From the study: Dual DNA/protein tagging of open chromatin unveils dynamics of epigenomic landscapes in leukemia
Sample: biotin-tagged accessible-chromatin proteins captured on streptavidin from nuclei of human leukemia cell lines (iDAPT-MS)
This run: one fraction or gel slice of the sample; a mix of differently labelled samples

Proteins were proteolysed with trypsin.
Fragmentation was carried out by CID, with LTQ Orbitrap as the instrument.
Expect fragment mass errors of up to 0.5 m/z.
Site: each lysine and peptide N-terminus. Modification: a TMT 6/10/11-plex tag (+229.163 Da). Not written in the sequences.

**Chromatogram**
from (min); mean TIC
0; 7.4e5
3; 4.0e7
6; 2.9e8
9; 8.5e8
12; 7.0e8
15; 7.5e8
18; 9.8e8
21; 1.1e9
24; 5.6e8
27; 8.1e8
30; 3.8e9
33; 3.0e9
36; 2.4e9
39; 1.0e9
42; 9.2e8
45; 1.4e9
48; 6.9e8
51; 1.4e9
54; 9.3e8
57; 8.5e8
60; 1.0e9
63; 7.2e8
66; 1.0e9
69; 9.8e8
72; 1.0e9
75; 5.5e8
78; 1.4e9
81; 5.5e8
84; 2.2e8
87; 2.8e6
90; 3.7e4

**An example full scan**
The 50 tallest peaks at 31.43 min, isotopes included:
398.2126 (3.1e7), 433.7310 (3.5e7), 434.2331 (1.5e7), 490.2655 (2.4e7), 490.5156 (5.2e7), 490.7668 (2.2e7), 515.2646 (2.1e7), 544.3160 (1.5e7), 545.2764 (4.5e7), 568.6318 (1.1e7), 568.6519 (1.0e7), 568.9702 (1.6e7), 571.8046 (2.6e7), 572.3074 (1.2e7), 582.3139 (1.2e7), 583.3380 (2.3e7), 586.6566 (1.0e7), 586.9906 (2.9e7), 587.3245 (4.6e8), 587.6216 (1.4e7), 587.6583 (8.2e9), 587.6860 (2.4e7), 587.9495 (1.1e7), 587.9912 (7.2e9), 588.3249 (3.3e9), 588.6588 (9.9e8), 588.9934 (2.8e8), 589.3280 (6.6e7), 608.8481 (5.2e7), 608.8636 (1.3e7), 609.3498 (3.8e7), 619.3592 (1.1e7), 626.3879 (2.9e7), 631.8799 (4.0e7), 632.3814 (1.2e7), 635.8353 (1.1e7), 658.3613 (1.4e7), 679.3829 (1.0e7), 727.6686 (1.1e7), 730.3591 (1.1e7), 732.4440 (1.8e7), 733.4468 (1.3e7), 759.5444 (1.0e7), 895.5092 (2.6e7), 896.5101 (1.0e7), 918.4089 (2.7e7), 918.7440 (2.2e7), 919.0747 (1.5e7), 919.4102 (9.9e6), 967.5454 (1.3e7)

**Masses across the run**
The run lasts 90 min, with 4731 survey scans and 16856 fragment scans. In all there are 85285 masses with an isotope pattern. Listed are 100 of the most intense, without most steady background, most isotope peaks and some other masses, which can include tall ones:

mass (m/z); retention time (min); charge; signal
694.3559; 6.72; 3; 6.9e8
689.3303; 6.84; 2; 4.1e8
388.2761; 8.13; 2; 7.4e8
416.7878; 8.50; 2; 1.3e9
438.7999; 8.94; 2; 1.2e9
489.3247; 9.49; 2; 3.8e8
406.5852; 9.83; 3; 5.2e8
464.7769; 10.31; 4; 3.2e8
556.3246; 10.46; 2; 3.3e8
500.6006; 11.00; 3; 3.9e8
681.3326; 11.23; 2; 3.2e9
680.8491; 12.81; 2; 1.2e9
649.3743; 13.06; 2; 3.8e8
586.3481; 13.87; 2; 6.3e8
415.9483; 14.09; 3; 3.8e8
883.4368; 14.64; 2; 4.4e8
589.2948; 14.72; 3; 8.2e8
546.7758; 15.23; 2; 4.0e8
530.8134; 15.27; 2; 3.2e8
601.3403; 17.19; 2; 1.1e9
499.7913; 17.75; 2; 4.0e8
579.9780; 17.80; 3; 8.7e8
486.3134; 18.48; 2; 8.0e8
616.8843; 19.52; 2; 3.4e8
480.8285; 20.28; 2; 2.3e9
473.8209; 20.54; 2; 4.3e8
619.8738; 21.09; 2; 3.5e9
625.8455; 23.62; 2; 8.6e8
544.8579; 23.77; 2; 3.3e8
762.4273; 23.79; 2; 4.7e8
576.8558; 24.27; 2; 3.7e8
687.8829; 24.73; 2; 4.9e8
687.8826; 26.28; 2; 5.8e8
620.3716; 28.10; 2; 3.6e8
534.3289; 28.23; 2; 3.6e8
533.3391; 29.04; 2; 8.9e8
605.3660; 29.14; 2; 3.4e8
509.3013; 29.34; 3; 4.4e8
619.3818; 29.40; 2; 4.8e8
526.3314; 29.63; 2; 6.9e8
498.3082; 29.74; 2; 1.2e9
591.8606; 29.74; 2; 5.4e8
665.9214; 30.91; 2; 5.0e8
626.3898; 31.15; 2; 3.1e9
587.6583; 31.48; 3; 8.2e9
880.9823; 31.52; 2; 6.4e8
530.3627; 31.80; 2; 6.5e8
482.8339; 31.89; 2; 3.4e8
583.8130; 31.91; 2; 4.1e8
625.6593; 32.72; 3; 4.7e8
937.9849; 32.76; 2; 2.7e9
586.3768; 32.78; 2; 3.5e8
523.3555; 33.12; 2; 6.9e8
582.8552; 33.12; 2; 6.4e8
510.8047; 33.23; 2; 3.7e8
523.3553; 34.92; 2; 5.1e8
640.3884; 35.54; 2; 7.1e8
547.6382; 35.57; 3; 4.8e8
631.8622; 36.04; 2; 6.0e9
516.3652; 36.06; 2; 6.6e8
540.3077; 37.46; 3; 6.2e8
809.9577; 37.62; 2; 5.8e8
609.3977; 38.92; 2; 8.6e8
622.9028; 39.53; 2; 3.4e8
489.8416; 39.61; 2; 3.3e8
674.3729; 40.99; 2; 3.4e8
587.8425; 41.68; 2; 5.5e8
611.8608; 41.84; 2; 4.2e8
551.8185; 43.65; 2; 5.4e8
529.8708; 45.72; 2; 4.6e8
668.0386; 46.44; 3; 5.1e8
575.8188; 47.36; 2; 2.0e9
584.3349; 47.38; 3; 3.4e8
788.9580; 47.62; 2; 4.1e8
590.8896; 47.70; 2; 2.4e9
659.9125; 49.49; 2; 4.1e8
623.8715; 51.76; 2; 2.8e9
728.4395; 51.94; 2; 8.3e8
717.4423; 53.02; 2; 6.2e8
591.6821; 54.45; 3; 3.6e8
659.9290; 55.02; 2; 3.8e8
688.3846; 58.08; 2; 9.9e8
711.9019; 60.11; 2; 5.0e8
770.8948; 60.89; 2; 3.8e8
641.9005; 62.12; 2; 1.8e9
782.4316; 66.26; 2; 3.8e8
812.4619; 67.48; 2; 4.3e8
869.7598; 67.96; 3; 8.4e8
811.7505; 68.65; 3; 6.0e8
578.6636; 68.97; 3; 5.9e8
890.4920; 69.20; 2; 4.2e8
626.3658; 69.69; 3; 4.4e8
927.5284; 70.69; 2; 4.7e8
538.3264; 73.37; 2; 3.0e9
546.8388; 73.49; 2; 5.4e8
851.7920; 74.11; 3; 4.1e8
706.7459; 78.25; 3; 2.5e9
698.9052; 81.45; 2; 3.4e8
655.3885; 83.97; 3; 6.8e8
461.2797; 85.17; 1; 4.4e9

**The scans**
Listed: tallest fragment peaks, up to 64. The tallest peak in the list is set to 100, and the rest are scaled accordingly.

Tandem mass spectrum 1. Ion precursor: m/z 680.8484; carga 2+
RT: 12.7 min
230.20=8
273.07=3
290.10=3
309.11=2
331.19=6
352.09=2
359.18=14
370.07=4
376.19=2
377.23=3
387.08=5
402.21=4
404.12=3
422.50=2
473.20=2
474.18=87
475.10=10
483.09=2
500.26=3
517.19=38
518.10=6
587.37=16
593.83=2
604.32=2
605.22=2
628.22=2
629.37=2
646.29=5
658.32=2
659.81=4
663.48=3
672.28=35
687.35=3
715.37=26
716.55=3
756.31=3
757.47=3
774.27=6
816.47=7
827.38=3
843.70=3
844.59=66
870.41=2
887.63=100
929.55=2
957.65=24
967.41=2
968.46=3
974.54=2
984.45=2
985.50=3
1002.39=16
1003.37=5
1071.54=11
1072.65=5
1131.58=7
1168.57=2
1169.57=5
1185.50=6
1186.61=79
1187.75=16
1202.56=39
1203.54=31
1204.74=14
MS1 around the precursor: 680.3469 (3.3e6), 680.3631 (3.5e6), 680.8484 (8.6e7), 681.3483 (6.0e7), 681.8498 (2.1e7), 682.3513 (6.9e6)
Identified fragments: 273.07 = y(2)-NH3 | 290.10 = y(2) | 331.19 = a(1) | 359.18 = b(1) | 387.08 = y(3)-NH3 | 404.12 = y(3) | 474.18 = b(2) | 475.10 = b(2)+i | 500.26 = y(4)-NH3 | 517.19 = y(4) | 518.10 = y(4)+i | 587.37 = b(3) | 646.29 = y(5) | 672.28 = precursor-H2O²⁺ | 687.35 = a(4) | 715.37 = b(4) | 716.55 = b(4)+i | 756.31 = y(6)-H2O | 757.47 = y(6)-NH3 | 774.27 = y(6) | 816.47 = a(5) | 827.38 = b(5)-NH3 | 844.59 = b(5) | 870.41 = y(7)-NH3 | 887.63 = y(7) | 929.55 = a(6) | 957.65 = b(6) | 984.45 = y(8)-H2O | 985.50 = y(8)-NH3 | 1002.39 = y(8) | 1003.37 = y(8)+i | 1071.54 = b(7) | 1072.65 = b(7)+i | 1168.57 = b(8)-H2O | 1169.57 = b(8)-NH3 | 1186.61 = b(8) | 1187.75 = b(8)+i
First choice: EDLQELNDR
Certainty: very strong

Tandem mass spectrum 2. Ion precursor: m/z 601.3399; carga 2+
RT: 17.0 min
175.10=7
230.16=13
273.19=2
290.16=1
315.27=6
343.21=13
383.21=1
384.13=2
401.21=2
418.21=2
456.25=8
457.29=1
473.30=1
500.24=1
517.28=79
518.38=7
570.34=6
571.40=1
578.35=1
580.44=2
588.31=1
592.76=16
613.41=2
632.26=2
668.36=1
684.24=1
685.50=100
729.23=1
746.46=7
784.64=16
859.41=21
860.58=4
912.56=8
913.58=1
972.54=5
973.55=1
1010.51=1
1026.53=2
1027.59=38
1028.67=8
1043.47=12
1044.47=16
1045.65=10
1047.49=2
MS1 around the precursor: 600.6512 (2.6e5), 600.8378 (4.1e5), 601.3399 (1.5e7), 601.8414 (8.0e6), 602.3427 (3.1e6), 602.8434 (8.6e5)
Identified fragments: 175.10 = y(1) | 273.19 = y(2)-NH3 | 290.16 = y(2) | 315.27 = a(1) | 343.21 = b(1) | 418.21 = y(3) | 456.25 = b(2) | 457.29 = b(2)+i | 517.28 = y(4) | 518.38 = y(4)+i | 570.34 = b(3) | 571.40 = b(3)+i | 632.26 = y(5) | 685.50 = b(4) | 746.46 = y(6) | 784.64 = b(5) | 859.41 = y(7) | 860.58 = y(7)+i | 912.56 = b(6) | 913.58 = b(6)+i | 1027.59 = b(7) | 1028.67 = b(7)+i
First choice: ILNDVQDR
Certainty: very strong

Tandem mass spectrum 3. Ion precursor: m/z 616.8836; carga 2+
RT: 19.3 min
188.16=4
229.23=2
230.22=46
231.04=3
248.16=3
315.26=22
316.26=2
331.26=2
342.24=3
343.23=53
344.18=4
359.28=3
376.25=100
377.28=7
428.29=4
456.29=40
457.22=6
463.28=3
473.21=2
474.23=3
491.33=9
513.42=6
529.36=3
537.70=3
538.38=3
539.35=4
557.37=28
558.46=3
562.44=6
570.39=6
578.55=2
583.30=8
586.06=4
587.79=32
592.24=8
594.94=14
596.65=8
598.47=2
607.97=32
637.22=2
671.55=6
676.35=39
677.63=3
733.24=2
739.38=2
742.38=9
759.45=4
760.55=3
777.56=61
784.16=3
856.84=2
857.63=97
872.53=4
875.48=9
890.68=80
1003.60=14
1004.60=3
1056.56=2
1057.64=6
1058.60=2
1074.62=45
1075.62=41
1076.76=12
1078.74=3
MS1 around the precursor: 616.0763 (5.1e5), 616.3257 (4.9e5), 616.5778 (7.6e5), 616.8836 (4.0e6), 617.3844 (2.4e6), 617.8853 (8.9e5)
Identified fragments: 315.26 = a(1) | 343.23 = b(1) | 359.28 = y(1)-NH3 | 376.25 = y(1) | 377.28 = y(1)+i | 428.29 = a(2) | 456.29 = b(2) | 457.22 = b(2)+i | 473.21 = y(2)-H2O | 474.23 = y(2)-NH3 | 491.33 = y(2) | 529.36 = a(3) | 539.35 = b(3)-H2O | 557.37 = b(3) | 558.46 = b(3)+i | 562.44 = y(3) | 607.97 = precursor-H2O²⁺ | 671.55 = b(5) | 676.35 = y(5) | 742.38 = b(6) | 759.45 = y(6)-H2O | 777.56 = y(6) | 872.53 = y(7)-H2O | 890.68 = y(7)
First choice: ILTGGADK
Certainty: very strong

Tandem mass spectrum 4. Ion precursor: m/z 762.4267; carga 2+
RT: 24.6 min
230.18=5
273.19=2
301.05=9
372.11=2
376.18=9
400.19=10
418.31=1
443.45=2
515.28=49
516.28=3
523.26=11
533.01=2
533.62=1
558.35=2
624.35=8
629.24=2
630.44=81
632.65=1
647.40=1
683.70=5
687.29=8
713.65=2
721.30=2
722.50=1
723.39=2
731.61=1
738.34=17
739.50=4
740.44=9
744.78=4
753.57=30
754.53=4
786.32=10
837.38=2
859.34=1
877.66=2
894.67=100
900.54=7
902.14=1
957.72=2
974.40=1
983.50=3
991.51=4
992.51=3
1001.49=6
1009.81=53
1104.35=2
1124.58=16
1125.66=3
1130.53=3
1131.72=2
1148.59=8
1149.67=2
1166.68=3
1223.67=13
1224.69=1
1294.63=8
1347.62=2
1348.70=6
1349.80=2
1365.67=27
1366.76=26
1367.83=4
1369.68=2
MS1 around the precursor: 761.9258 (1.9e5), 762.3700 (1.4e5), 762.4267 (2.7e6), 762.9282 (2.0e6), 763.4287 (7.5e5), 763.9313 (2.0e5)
Identified fragments: 273.19 = a(1) | 301.05 = b(1) | 372.11 = a(2) | 376.18 = y(1) | 400.19 = b(2) | 515.28 = b(3) | 516.28 = b(3)+i | 523.26 = y(2) | 624.35 = y(3) | 630.44 = b(4) | 687.29 = b(5) | 738.34 = y(4) | 739.50 = y(4)+i | 753.57 = precursor-H2O²⁺ | 786.32 = b(6) | 894.67 = y(6) | 900.54 = b(7) | 983.50 = b(8)-H2O | 991.51 = y(7)-H2O | 1001.49 = b(8) | 1009.81 = y(7) | 1124.58 = y(8) | 1125.66 = y(8)+i | 1130.53 = b(9)-H2O | 1131.72 = b(9)-H2O+i | 1148.59 = b(9) | 1149.67 = b(9)+i | 1223.67 = y(9) | 1224.69 = y(9)+i
First choice: AVDDGVNTFK
Certainty: very strong

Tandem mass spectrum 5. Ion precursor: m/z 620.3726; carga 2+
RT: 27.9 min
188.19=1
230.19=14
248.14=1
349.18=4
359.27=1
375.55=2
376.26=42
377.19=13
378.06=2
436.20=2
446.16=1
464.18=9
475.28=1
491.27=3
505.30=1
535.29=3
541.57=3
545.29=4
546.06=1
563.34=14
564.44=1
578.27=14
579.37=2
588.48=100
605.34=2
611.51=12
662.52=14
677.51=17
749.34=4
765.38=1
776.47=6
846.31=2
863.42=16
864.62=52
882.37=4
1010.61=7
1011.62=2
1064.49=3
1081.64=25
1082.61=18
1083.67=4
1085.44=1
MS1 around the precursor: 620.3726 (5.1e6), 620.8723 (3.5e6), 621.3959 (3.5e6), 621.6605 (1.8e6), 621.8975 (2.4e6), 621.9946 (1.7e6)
Identified fragments: 349.18 = a(1) | 376.26 = y(1) | 464.18 = b(2) | 491.27 = y(2) | 535.29 = a(3) | 545.29 = b(3)-H2O | 563.34 = b(3) | 564.44 = b(3)+i | 578.27 = y(3) | 579.37 = y(3)+i | 611.51 = precursor-H2O²⁺ | 662.52 = b(4) | 677.51 = y(4) | 749.34 = b(5) | 776.47 = y(5) | 863.42 = y(6) | 864.62 = b(6)
First choice: FSVVSDK
Certainty: very strong

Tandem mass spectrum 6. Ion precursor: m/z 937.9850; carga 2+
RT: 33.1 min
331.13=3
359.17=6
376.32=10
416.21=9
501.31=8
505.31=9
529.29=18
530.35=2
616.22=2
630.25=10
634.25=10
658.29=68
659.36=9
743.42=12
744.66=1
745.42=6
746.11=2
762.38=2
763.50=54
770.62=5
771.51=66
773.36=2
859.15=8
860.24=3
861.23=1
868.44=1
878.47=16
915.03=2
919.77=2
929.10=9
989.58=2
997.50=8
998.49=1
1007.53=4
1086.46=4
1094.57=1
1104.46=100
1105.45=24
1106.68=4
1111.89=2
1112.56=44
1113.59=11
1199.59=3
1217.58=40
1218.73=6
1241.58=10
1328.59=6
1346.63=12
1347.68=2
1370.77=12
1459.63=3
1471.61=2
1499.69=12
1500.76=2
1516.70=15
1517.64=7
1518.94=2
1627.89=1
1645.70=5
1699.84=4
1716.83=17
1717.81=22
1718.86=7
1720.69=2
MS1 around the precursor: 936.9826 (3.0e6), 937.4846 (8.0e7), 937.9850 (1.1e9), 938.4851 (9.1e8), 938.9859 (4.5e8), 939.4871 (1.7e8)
Identified fragments: 331.13 = a(1) | 359.17 = b(1) | 376.32 = y(1) | 416.21 = b(2) | 501.31 = a(3) | 505.31 = y(2) | 529.29 = b(3) | 530.35 = b(3)+i | 630.25 = a(4) | 634.25 = y(3) | 658.29 = b(4) | 659.36 = b(4)+i | 743.42 = a(5) | 745.42 = y(4)-H2O | 763.50 = y(4) | 771.51 = b(5) | 868.44 = b(6) | 878.47 = y(5) | 929.10 = precursor-H2O²⁺ | 997.50 = b(7) | 998.49 = b(7)+i | 1007.53 = y(6) | 1086.46 = y(7)-H2O | 1094.57 = b(8)-H2O | 1104.46 = y(7) | 1105.45 = y(7)+i | 1112.56 = b(8) | 1113.59 = b(8)+i | 1199.59 = y(8)-H2O | 1217.58 = y(8) | 1218.73 = y(8)+i | 1241.58 = b(9) | 1328.59 = y(9)-H2O | 1346.63 = y(9) | 1347.68 = y(9)+i | 1370.77 = b(10) | 1459.63 = y(10) | 1499.69 = b(11) | 1500.76 = b(11)+i | 1516.70 = y(11) | 1517.64 = y(11)+i
First choice: EGLELPEDEEEK
Certainty: very strong

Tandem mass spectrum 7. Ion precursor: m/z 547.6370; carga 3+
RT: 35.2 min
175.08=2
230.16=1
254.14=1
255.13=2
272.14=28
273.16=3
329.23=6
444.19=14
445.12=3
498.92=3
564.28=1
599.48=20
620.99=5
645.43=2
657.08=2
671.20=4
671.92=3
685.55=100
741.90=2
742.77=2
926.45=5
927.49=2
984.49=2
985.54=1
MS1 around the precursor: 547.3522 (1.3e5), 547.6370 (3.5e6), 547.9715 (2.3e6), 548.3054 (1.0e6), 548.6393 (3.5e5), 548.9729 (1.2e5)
Identified fragments: 175.08 = y(1) | 272.14 = y(2) | 329.23 = b(1) | 444.19 = b(2) or y(7)²⁺ | 498.92 = b(7)²⁺ | 599.48 = y(10)²⁺ | 620.99 = b(9)²⁺ | 645.43 = y(5) | 685.55 = b(10)²⁺ | 984.49 = y(8) | 985.54 = y(8)+i
First choice: VN[Deamidated]GRPLEMIEPR
Certainty: very strong

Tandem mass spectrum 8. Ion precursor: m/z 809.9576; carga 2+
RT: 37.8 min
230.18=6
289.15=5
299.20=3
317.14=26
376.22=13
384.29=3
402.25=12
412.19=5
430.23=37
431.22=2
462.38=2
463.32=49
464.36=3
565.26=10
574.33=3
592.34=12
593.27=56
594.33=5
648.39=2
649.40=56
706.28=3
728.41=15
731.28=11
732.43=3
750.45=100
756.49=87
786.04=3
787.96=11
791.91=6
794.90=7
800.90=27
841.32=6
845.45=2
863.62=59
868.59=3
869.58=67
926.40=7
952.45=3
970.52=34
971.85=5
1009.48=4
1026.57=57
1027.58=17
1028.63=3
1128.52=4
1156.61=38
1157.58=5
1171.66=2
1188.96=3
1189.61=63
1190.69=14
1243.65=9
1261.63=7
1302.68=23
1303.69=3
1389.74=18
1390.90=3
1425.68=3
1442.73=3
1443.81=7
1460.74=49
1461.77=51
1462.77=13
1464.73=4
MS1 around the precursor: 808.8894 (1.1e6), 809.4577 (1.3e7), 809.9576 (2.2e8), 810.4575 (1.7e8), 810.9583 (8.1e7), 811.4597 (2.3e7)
Identified fragments: 289.15 = a(1) | 317.14 = b(1) | 376.22 = y(1) | 402.25 = a(2) | 412.19 = b(2)-H2O | 430.23 = b(2) | 431.22 = b(2)+i | 463.32 = y(2) | 464.36 = y(2)+i | 565.26 = a(3) | 574.33 = y(3)-H2O | 592.34 = y(3) | 593.27 = b(3) | 594.33 = b(3)+i | 649.40 = y(4) | 728.41 = a(4) | 750.45 = y(5) | 756.49 = b(4) | 800.90 = precursor-H2O²⁺ | 845.45 = y(6)-H2O | 863.62 = y(6) | 869.58 = b(5) | 952.45 = b(6)-H2O | 970.52 = b(6) | 1026.57 = y(7) | 1027.58 = b(7) | 1028.63 = b(7)+i | 1128.52 = a(8) | 1156.61 = b(8) | 1157.58 = b(8)+i | 1171.66 = y(8)-H2O | 1189.61 = y(8) | 1190.69 = y(8)+i | 1243.65 = b(9) | 1302.68 = y(9) | 1303.69 = y(9)+i
First choice: SIYYITGESK
Certainty: very strong

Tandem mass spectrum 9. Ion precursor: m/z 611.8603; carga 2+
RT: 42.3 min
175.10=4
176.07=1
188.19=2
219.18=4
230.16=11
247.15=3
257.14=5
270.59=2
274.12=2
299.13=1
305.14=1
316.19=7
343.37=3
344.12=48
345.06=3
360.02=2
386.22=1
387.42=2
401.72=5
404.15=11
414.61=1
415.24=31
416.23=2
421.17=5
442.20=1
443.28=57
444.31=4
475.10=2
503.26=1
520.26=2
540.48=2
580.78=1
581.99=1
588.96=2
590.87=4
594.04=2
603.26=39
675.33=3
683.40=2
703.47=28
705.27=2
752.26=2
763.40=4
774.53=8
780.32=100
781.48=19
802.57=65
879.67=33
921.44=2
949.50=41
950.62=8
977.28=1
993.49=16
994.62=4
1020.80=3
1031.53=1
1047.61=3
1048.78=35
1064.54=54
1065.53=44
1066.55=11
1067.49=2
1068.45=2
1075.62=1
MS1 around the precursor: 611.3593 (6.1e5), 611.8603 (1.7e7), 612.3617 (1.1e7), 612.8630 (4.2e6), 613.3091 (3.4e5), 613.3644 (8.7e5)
Identified fragments: 175.10 = y(1) | 257.14 = y(2)-NH3 | 316.19 = a(1) | 344.12 = b(1) | 404.15 = y(3)-NH3 | 415.24 = a(2) | 421.17 = y(3) | 443.28 = b(2) | 444.31 = b(2)+i | 520.26 = y(4) | 603.26 = precursor-H2O²⁺ | 675.33 = a(4) | 683.40 = y(5) | 703.47 = b(4) | 763.40 = y(6)-NH3 | 774.53 = a(5) | 780.32 = y(6) | 781.48 = y(6)+i | 802.57 = b(5) | 879.67 = y(7) | 921.44 = a(6) | 949.50 = b(6) | 950.62 = b(6)+i | 1048.78 = b(7)
First choice: NVPYVFVR
Certainty: very strong

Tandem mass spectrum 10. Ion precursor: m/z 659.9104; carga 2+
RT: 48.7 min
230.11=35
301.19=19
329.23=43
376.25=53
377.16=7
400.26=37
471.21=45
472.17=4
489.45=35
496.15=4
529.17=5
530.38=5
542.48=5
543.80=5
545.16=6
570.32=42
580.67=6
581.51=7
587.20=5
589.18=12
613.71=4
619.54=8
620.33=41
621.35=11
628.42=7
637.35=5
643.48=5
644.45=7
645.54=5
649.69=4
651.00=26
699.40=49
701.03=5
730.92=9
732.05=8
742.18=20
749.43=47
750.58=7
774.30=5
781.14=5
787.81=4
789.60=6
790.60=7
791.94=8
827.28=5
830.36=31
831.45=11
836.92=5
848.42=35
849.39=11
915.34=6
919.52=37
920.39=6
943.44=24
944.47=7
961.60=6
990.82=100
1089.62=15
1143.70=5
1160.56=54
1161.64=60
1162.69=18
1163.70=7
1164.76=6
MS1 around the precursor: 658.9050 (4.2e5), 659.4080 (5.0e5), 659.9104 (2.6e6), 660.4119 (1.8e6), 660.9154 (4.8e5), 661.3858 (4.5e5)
Identified fragments: 301.19 = a(1) | 329.23 = b(1) | 376.25 = y(1) | 377.16 = y(1)+i | 400.26 = b(2) | 471.21 = b(3) | 472.17 = b(3)+i | 489.45 = y(2) | 570.32 = b(4) | 620.33 = y(3) | 621.35 = y(3)+i | 651.00 = precursor-H2O²⁺ | 699.40 = b(5) | 749.43 = y(4) | 750.58 = y(4)+i | 830.36 = b(6) | 848.42 = y(5) | 849.39 = y(5)+i | 919.52 = y(6) | 920.39 = y(6)+i | 943.44 = b(7) | 944.47 = b(7)+i
First choice: VAAVEMLK
Certainty: very strong

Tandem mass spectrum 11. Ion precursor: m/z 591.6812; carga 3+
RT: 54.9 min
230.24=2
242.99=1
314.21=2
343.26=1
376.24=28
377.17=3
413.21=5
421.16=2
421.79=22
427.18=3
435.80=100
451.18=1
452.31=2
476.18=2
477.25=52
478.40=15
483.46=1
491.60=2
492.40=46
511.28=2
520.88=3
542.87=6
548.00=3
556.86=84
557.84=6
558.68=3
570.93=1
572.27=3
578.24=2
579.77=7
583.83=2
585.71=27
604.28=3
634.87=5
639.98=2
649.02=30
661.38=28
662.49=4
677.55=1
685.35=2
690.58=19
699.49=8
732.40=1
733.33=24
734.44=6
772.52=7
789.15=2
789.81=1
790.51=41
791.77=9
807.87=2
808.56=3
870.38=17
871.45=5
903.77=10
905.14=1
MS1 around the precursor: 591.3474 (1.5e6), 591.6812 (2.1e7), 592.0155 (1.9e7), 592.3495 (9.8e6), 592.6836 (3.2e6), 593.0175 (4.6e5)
Identified fragments: 376.24 = y(1) | 377.17 = y(1)+i | 435.80 = b(5)²⁺ | 477.25 = y(2) | 478.40 = y(2)+i | 492.40 = b(6)²⁺ | 520.88 = y(7)²⁺ | 556.86 = b(7)²⁺ | 572.27 = y(3)-H2O | 604.28 = b(3) | 649.02 = b(9)²⁺ | 661.38 = y(4) | 662.49 = y(4)+i | 690.58 = b(10)-H2O²⁺ | 699.49 = b(10)²⁺ | 733.33 = b(4) | 734.44 = b(4)+i | 772.52 = y(5)-H2O | 790.51 = y(5) | 870.38 = b(5) | 871.45 = b(5)+i
First choice: LFNEHIEALTK
Certainty: very strong

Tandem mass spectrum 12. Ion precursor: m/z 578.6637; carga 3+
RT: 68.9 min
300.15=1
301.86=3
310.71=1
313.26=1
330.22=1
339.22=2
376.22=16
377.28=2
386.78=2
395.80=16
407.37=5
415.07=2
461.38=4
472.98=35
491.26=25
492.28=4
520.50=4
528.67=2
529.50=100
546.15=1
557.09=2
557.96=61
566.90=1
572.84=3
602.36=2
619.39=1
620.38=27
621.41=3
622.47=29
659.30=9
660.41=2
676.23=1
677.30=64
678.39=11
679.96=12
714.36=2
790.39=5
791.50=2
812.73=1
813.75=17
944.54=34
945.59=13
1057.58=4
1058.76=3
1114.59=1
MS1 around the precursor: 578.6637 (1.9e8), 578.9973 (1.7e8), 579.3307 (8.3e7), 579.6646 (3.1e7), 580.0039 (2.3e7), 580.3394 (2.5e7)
Identified fragments: 376.22 = y(1) | 377.28 = y(1)+i | 386.78 = y(5)-H2O²⁺ | 395.80 = y(5)²⁺ | 407.37 = b(5)²⁺ | 461.38 = y(6)²⁺ | 472.98 = b(6)²⁺ | 491.26 = y(2) | 492.28 = y(2)+i | 520.50 = b(7)-H2O²⁺ | 529.50 = b(7)²⁺ | 557.96 = b(8)²⁺ | 572.84 = precursor-H2O³⁺ | 602.36 = y(3)-H2O | 620.38 = y(3) | 621.41 = y(3)+i | 622.47 = b(9)²⁺ | 659.30 = y(4)-H2O | 660.41 = y(4)-H2O+i | 677.30 = y(4) | 678.39 = y(4)+i | 679.96 = b(10)²⁺ | 714.36 = b(4) | 790.39 = y(5) | 791.50 = y(5)+i | 944.54 = b(6) | 945.59 = b(6)+i | 1057.58 = b(7) | 1058.76 = b(7)+i | 1114.59 = b(8)
First choice: LIEEVMIGEDK
Certainty: very strong

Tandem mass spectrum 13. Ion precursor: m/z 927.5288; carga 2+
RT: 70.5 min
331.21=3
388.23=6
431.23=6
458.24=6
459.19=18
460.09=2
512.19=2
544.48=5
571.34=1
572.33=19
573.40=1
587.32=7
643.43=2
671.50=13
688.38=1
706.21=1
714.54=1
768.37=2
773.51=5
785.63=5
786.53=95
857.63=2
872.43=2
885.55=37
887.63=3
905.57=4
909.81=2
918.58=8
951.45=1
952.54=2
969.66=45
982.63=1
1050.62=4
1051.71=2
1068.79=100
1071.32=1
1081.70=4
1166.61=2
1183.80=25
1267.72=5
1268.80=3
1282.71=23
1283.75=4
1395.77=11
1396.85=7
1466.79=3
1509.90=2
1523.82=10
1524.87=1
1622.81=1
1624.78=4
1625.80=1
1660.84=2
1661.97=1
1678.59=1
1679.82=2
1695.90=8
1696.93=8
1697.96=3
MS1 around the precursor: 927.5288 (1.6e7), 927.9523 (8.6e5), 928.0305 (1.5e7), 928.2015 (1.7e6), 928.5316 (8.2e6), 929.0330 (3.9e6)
Identified fragments: 331.21 = b(1) | 388.23 = b(2) | 431.23 = a(3) | 458.24 = y(4) | 459.19 = b(3) | 460.09 = b(3)+i | 544.48 = a(4) | 572.33 = b(4) | 573.40 = b(4)+i | 587.32 = y(5) | 671.50 = b(5) | 773.51 = y(7) | 786.53 = b(6) | 857.63 = a(7) | 872.43 = y(8) | 885.55 = b(7) | 918.58 = precursor-H2O²⁺ | 969.66 = y(9) | 982.63 = b(8) | 1050.62 = y(10)-H2O | 1068.79 = y(10) | 1081.70 = b(9) | 1183.80 = y(11) | 1267.72 = b(11) | 1268.80 = b(11)+i | 1282.71 = y(12) | 1283.75 = y(12)+i | 1395.77 = y(13) | 1466.79 = y(14) | 1509.90 = b(13) | 1523.82 = y(15) | 1524.87 = y(15)+i
First choice: TGAIVDVPVGEELLGR
Certainty: very strong

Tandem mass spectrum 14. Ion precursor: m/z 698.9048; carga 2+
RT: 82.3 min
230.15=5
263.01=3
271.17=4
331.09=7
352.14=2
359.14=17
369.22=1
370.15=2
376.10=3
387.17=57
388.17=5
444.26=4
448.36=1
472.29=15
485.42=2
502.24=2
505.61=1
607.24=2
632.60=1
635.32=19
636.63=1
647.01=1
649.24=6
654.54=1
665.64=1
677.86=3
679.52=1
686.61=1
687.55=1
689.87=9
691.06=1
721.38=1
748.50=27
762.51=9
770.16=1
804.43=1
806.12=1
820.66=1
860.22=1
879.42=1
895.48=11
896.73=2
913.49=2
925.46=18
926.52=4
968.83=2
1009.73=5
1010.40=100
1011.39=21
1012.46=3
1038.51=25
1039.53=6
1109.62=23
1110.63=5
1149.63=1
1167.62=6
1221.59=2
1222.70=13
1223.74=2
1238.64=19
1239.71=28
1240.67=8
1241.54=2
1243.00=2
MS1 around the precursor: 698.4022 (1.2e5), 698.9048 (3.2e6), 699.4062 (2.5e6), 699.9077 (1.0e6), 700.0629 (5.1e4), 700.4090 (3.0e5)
Identified fragments: 271.17 = y(2)-NH3 | 331.09 = a(1) | 359.14 = b(1) | 370.15 = y(3)-NH3 | 387.17 = y(3) | 388.17 = y(3)+i | 444.26 = a(2) | 472.29 = b(2) | 502.24 = y(4) | 635.32 = b(3) | 649.24 = y(5) | 689.87 = precursor-H2O²⁺ | 748.50 = b(4) | 762.51 = y(6) | 895.48 = b(5) | 925.46 = y(7) | 926.52 = y(7)+i | 1010.40 = b(6) | 1011.39 = b(6)+i | 1038.51 = y(8) | 1039.53 = y(8)+i | 1109.62 = b(7) | 1110.63 = b(7)+i | 1222.70 = b(8) | 1223.74 = b(8)+i
First choice: ELYLFDVLR
Certainty: very strong

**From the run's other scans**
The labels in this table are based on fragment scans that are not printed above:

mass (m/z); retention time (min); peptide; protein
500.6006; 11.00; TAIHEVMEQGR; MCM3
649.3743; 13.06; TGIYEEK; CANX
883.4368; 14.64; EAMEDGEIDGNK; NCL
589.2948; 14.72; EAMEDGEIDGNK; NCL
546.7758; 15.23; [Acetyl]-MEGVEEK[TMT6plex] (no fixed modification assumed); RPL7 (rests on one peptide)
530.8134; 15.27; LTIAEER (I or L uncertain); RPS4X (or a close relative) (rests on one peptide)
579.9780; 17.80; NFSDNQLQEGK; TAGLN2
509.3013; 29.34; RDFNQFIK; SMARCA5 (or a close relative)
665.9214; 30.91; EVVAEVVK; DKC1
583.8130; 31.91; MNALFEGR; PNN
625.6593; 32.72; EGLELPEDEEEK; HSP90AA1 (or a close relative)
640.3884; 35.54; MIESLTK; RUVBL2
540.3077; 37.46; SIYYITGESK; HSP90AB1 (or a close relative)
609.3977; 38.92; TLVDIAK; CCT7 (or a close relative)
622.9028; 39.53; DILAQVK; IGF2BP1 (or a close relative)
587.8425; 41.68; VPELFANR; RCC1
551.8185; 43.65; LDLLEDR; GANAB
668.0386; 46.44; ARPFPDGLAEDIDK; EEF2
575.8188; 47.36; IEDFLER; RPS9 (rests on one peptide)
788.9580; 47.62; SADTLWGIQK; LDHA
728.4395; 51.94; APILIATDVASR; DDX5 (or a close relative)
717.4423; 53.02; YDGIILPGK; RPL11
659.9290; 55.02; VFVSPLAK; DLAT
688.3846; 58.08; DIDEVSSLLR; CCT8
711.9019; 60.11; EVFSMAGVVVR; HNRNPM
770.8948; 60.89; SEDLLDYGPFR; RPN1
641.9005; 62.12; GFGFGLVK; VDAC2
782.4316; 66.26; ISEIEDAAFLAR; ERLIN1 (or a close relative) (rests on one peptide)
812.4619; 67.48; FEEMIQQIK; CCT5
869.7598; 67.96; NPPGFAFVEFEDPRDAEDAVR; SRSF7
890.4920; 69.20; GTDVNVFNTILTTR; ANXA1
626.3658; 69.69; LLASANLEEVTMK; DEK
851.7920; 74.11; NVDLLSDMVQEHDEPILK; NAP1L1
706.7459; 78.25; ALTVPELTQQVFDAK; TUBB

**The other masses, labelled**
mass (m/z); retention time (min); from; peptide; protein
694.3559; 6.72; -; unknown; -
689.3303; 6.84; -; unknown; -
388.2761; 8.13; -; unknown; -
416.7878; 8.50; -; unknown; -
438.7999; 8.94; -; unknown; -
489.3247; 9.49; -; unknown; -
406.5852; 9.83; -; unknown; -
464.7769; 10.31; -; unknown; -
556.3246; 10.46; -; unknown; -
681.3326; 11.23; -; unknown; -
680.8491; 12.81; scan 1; EDLQELNDR; LMNA
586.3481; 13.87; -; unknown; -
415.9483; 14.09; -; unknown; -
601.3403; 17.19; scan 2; ILNDVQDR; DDX39A (or a close relative)
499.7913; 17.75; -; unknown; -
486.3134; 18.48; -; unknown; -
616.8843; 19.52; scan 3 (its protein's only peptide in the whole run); ILTGGADK; PRPF19 (rests on one peptide)
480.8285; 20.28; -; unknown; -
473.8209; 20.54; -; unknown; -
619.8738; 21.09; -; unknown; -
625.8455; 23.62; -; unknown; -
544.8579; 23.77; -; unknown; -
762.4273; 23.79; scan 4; AVDDGVNTFK; CCT8
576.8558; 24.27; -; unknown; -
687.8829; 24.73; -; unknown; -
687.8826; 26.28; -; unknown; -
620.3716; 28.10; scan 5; FSVVSDK; SUPT16H
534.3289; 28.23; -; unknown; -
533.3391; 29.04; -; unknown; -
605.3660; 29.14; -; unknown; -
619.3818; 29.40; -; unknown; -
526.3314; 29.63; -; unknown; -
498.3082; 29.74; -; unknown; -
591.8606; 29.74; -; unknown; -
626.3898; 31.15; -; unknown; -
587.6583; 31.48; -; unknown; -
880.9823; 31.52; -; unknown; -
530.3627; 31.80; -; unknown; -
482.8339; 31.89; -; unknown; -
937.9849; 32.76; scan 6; EGLELPEDEEEK; HSP90AA1 (or a close relative)
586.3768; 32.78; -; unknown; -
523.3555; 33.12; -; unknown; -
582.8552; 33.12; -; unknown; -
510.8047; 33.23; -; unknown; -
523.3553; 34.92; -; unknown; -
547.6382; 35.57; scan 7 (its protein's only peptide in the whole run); VN[Deamidated]GRPLEMIEPR; RPS16 (rests on one peptide)
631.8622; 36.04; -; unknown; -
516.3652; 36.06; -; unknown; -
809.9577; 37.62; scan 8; SIYYITGESK; HSP90AB1 (or a close relative)
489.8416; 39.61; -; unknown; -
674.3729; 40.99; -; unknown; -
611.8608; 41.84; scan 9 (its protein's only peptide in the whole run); NVPYVFVR; SNU13 (rests on one peptide)
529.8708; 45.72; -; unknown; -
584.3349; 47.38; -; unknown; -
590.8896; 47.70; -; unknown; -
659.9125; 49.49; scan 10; VAAVEMLK; MYO1D
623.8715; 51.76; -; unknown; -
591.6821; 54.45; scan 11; LFNEHIEALTK; TCERG1
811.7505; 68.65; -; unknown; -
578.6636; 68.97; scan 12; LIEEVMIGEDK; CCT2
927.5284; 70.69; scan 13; TGAIVDVPVGEELLGR; ATP5F1A
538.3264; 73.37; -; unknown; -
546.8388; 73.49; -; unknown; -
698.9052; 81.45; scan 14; ELYLFDVLR; ASNS
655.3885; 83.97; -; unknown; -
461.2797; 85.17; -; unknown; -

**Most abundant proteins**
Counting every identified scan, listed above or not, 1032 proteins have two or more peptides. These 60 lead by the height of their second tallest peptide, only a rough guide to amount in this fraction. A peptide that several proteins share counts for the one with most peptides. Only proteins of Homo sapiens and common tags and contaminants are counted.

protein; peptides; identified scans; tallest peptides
Transgelin-2 (TAGLN2, P37802); 3; 8; 8.7e8 7.3e8 1.0e7
T-complex protein 1 subunit theta (CCT8, P50990); 4; 14; 9.9e8 4.7e8 6.6e6
ATP synthase F(1) complex subunit alpha, mitochondrial (ATP5F1A, P25705); 9; 11; 4.7e8 4.2e8 7.5e7
Heat shock protein HSP 90-alpha (HSP90AA1, P07900); 13; 37; 2.7e9 3.6e8 2.2e8
T-complex protein 1 subunit beta (CCT2, P78371); 4; 26; 5.9e8 3.1e8 2.1e7
Calnexin (CANX, P27824); 7; 17; 3.8e8 3.0e8 1.5e8
T-complex protein 1 subunit eta (CCT7, Q99832); 3; 8; 8.6e8 2.6e8 3.3e6
SWI/SNF-related matrix-associated actin-dependent regulator of chromatin subfamily A member 5 (SMARCA5, O60264); 7; 14; 4.4e8 2.3e8 2.1e8
Fatty acid synthase (FASN, P49327); 10; 23; 2.8e8 2.1e8 8.0e7
Dolichyl-diphosphooligosaccharide--protein glycosyltransferase subunit 1 (RPN1, P04843); 4; 11; 3.8e8 2.0e8 2.1e7
Elongation factor 2 (EEF2, P13639); 6; 10; 5.1e8 1.9e8 1.2e7
Protein DEK (DEK, P35659); 2; 8; 4.4e8 1.7e8
Annexin A1 (ANXA1, P04083); 2; 4; 4.2e8 1.6e8
Heat shock protein HSP 90-beta (HSP90AB1, P08238); 7; 20; 6.2e8 1.5e8 1.0e7
Probable ATP-dependent RNA helicase DDX46 (DDX46, Q7L014); 6; 17; 2.1e8 1.5e8 1.1e8
ATP-citrate synthase (ACLY, P53396); 3; 6; 1.7e8 1.3e8 3.1e7
Proliferation marker protein Ki-67 (MKI67, P46013); 9; 13; 1.5e8 1.2e8 3.0e7
Probable ATP-dependent RNA helicase DDX5 (DDX5, P17844); 6; 13; 8.3e8 1.2e8 8.2e6
Clathrin heavy chain 1 (CLTC, Q00610); 7; 9; 1.2e8 1.2e8 7.4e7
Ras GTPase-activating-like protein IQGAP1 (IQGAP1, P46940); 7; 11; 1.7e8 1.1e8 7.3e7
X-ray repair cross-complementing protein 6 (XRCC6, P12956); 7; 11; 2.5e8 1.1e8 2.5e7
Heat shock 70 kDa protein 1A (HSPA1A, P0DMV8); 7; 11; 1.2e8 1.1e8 4.4e7
26S proteasome non-ATPase regulatory subunit 3 (PSMD3, O43242); 7; 10; 1.4e8 1.1e8 8.0e7
Pre-mRNA-processing factor 6 (PRPF6, O94906); 4; 5; 1.2e8 1.1e8 2.4e7
Keratin, type I cytoskeletal 18 (KRT18, P05783); 6; 10; 2.0e8 1.0e8 6.9e7
Cell division cycle and apoptosis regulator protein 1 (CCAR1, Q8IX12); 5; 8; 2.4e8 1.0e8 4.6e7
Protein SON (SON, P18583); 5; 11; 1.2e8 9.5e7 2.8e7
Phosphoglycerate kinase 1 (PGK1, P00558); 3; 9; 1.4e8 9.4e7 1.1e7
Non-POU domain-containing octamer-binding protein (NONO, Q15233); 2; 8; 1.8e8 9.3e7
Heterogeneous nuclear ribonucleoprotein L (HNRNPL, P14866); 6; 19; 1.9e8 9.2e7 1.3e7
Structural maintenance of chromosomes protein 1A (SMC1A, Q14683); 10; 15; 1.1e8 8.9e7 8.1e7
FACT complex subunit SPT16 (SUPT16H, Q9Y5B9); 5; 7; 3.6e8 8.8e7 3.1e7
Nucleolar and coiled-body phosphoprotein 1 (NOLC1, Q14978); 2; 3; 1.7e8 8.8e7
Bcl-2-associated transcription factor 1 (BCLAF1, Q9NYF8); 7; 13; 9.9e7 8.4e7 8.0e7
Large ribosomal subunit protein uL3 (RPL3, P39023); 5; 5; 1.4e8 8.4e7 9.7e6
Myosin-9 (MYH9, P35579); 13; 18; 9.2e7 8.3e7 3.5e7
Exosome RNA helicase MTR4 (MTREX, P42285); 5; 7; 2.1e8 7.7e7 4.3e7
DNA replication licensing factor MCM5 (MCM5, P33992); 7; 8; 1.1e8 7.4e7 3.3e7
Tyrosine--tRNA ligase, cytoplasmic (YARS1, P54577); 3; 4; 8.0e7 7.3e7 3.4e7
Transferrin receptor protein 1 (TFRC, P02786); 4; 8; 1.6e8 7.2e7 5.5e7
Heterogeneous nuclear ribonucleoprotein K (HNRNPK, P61978); 4; 6; 1.6e8 7.2e7 2.4e7
Exportin-2 (CSE1L, P55060); 6; 10; 2.4e8 7.1e7 6.3e7
Apoptotic chromatin condensation inducer in the nucleus (ACIN1, Q9UKV3); 5; 8; 1.3e8 7.1e7 3.0e7
U3 small nucleolar RNA-associated protein 14 homolog A (UTP14A, Q9BVJ6); 2; 3; 7.9e7 7.1e7
DnaJ homolog subfamily C member 11 (DNAJC11, Q9NVH1); 2; 5; 1.2e8 6.4e7
DNA replication licensing factor MCM2 (MCM2, P49736); 6; 12; 1.7e8 6.2e7 1.6e7
Centromere protein F (CENPF, P49454); 6; 9; 6.5e7 6.2e7 2.5e7
26S proteasome regulatory subunit 8 (PSMC5, P62195); 2; 7; 7.2e7 6.2e7
Ribosome biogenesis protein BOP1 (BOP1, Q14137); 4; 6; 1.0e8 6.1e7 4.0e7
Nucleolin (NCL, P19338); 4; 14; 8.2e8 5.9e7 2.7e7
SUMO-activating enzyme subunit 2 (UBA2, Q9UBT2); 5; 7; 8.7e7 5.9e7 5.0e7
Spliceosome associated factor 3, U4/U6 recycling protein (SART3, Q15020); 4; 5; 1.7e8 5.9e7 1.1e7
U4/U6.U5 tri-snRNP-associated protein 1 (SART1, O43290); 3; 3; 1.3e8 5.9e7 3.6e5
Vimentin (VIM, P08670); 4; 7; 1.0e8 5.7e7 2.0e7
Prelamin-A/C (LMNA, P02545); 5; 5; 1.2e9 5.7e7 1.2e7
Poly [ADP-ribose] polymerase 1 (PARP1, P09874); 9; 13; 8.1e7 5.5e7 4.5e7
AT-rich interactive domain-containing protein 1A (ARID1A, O14497); 8; 13; 1.2e8 5.5e7 1.6e7
Staphylococcal nuclease domain-containing protein 1 (SND1, Q7KZF4); 9; 10; 1.3e8 5.5e7 2.0e7
Lamina-associated polypeptide 2, isoform alpha (TMPO, P42166); 3; 8; 1.1e8 5.4e7 2.2e6
Nucleolar RNA helicase 2 (DDX21, Q9NR30); 6; 10; 6.8e8 5.3e7 1.7e7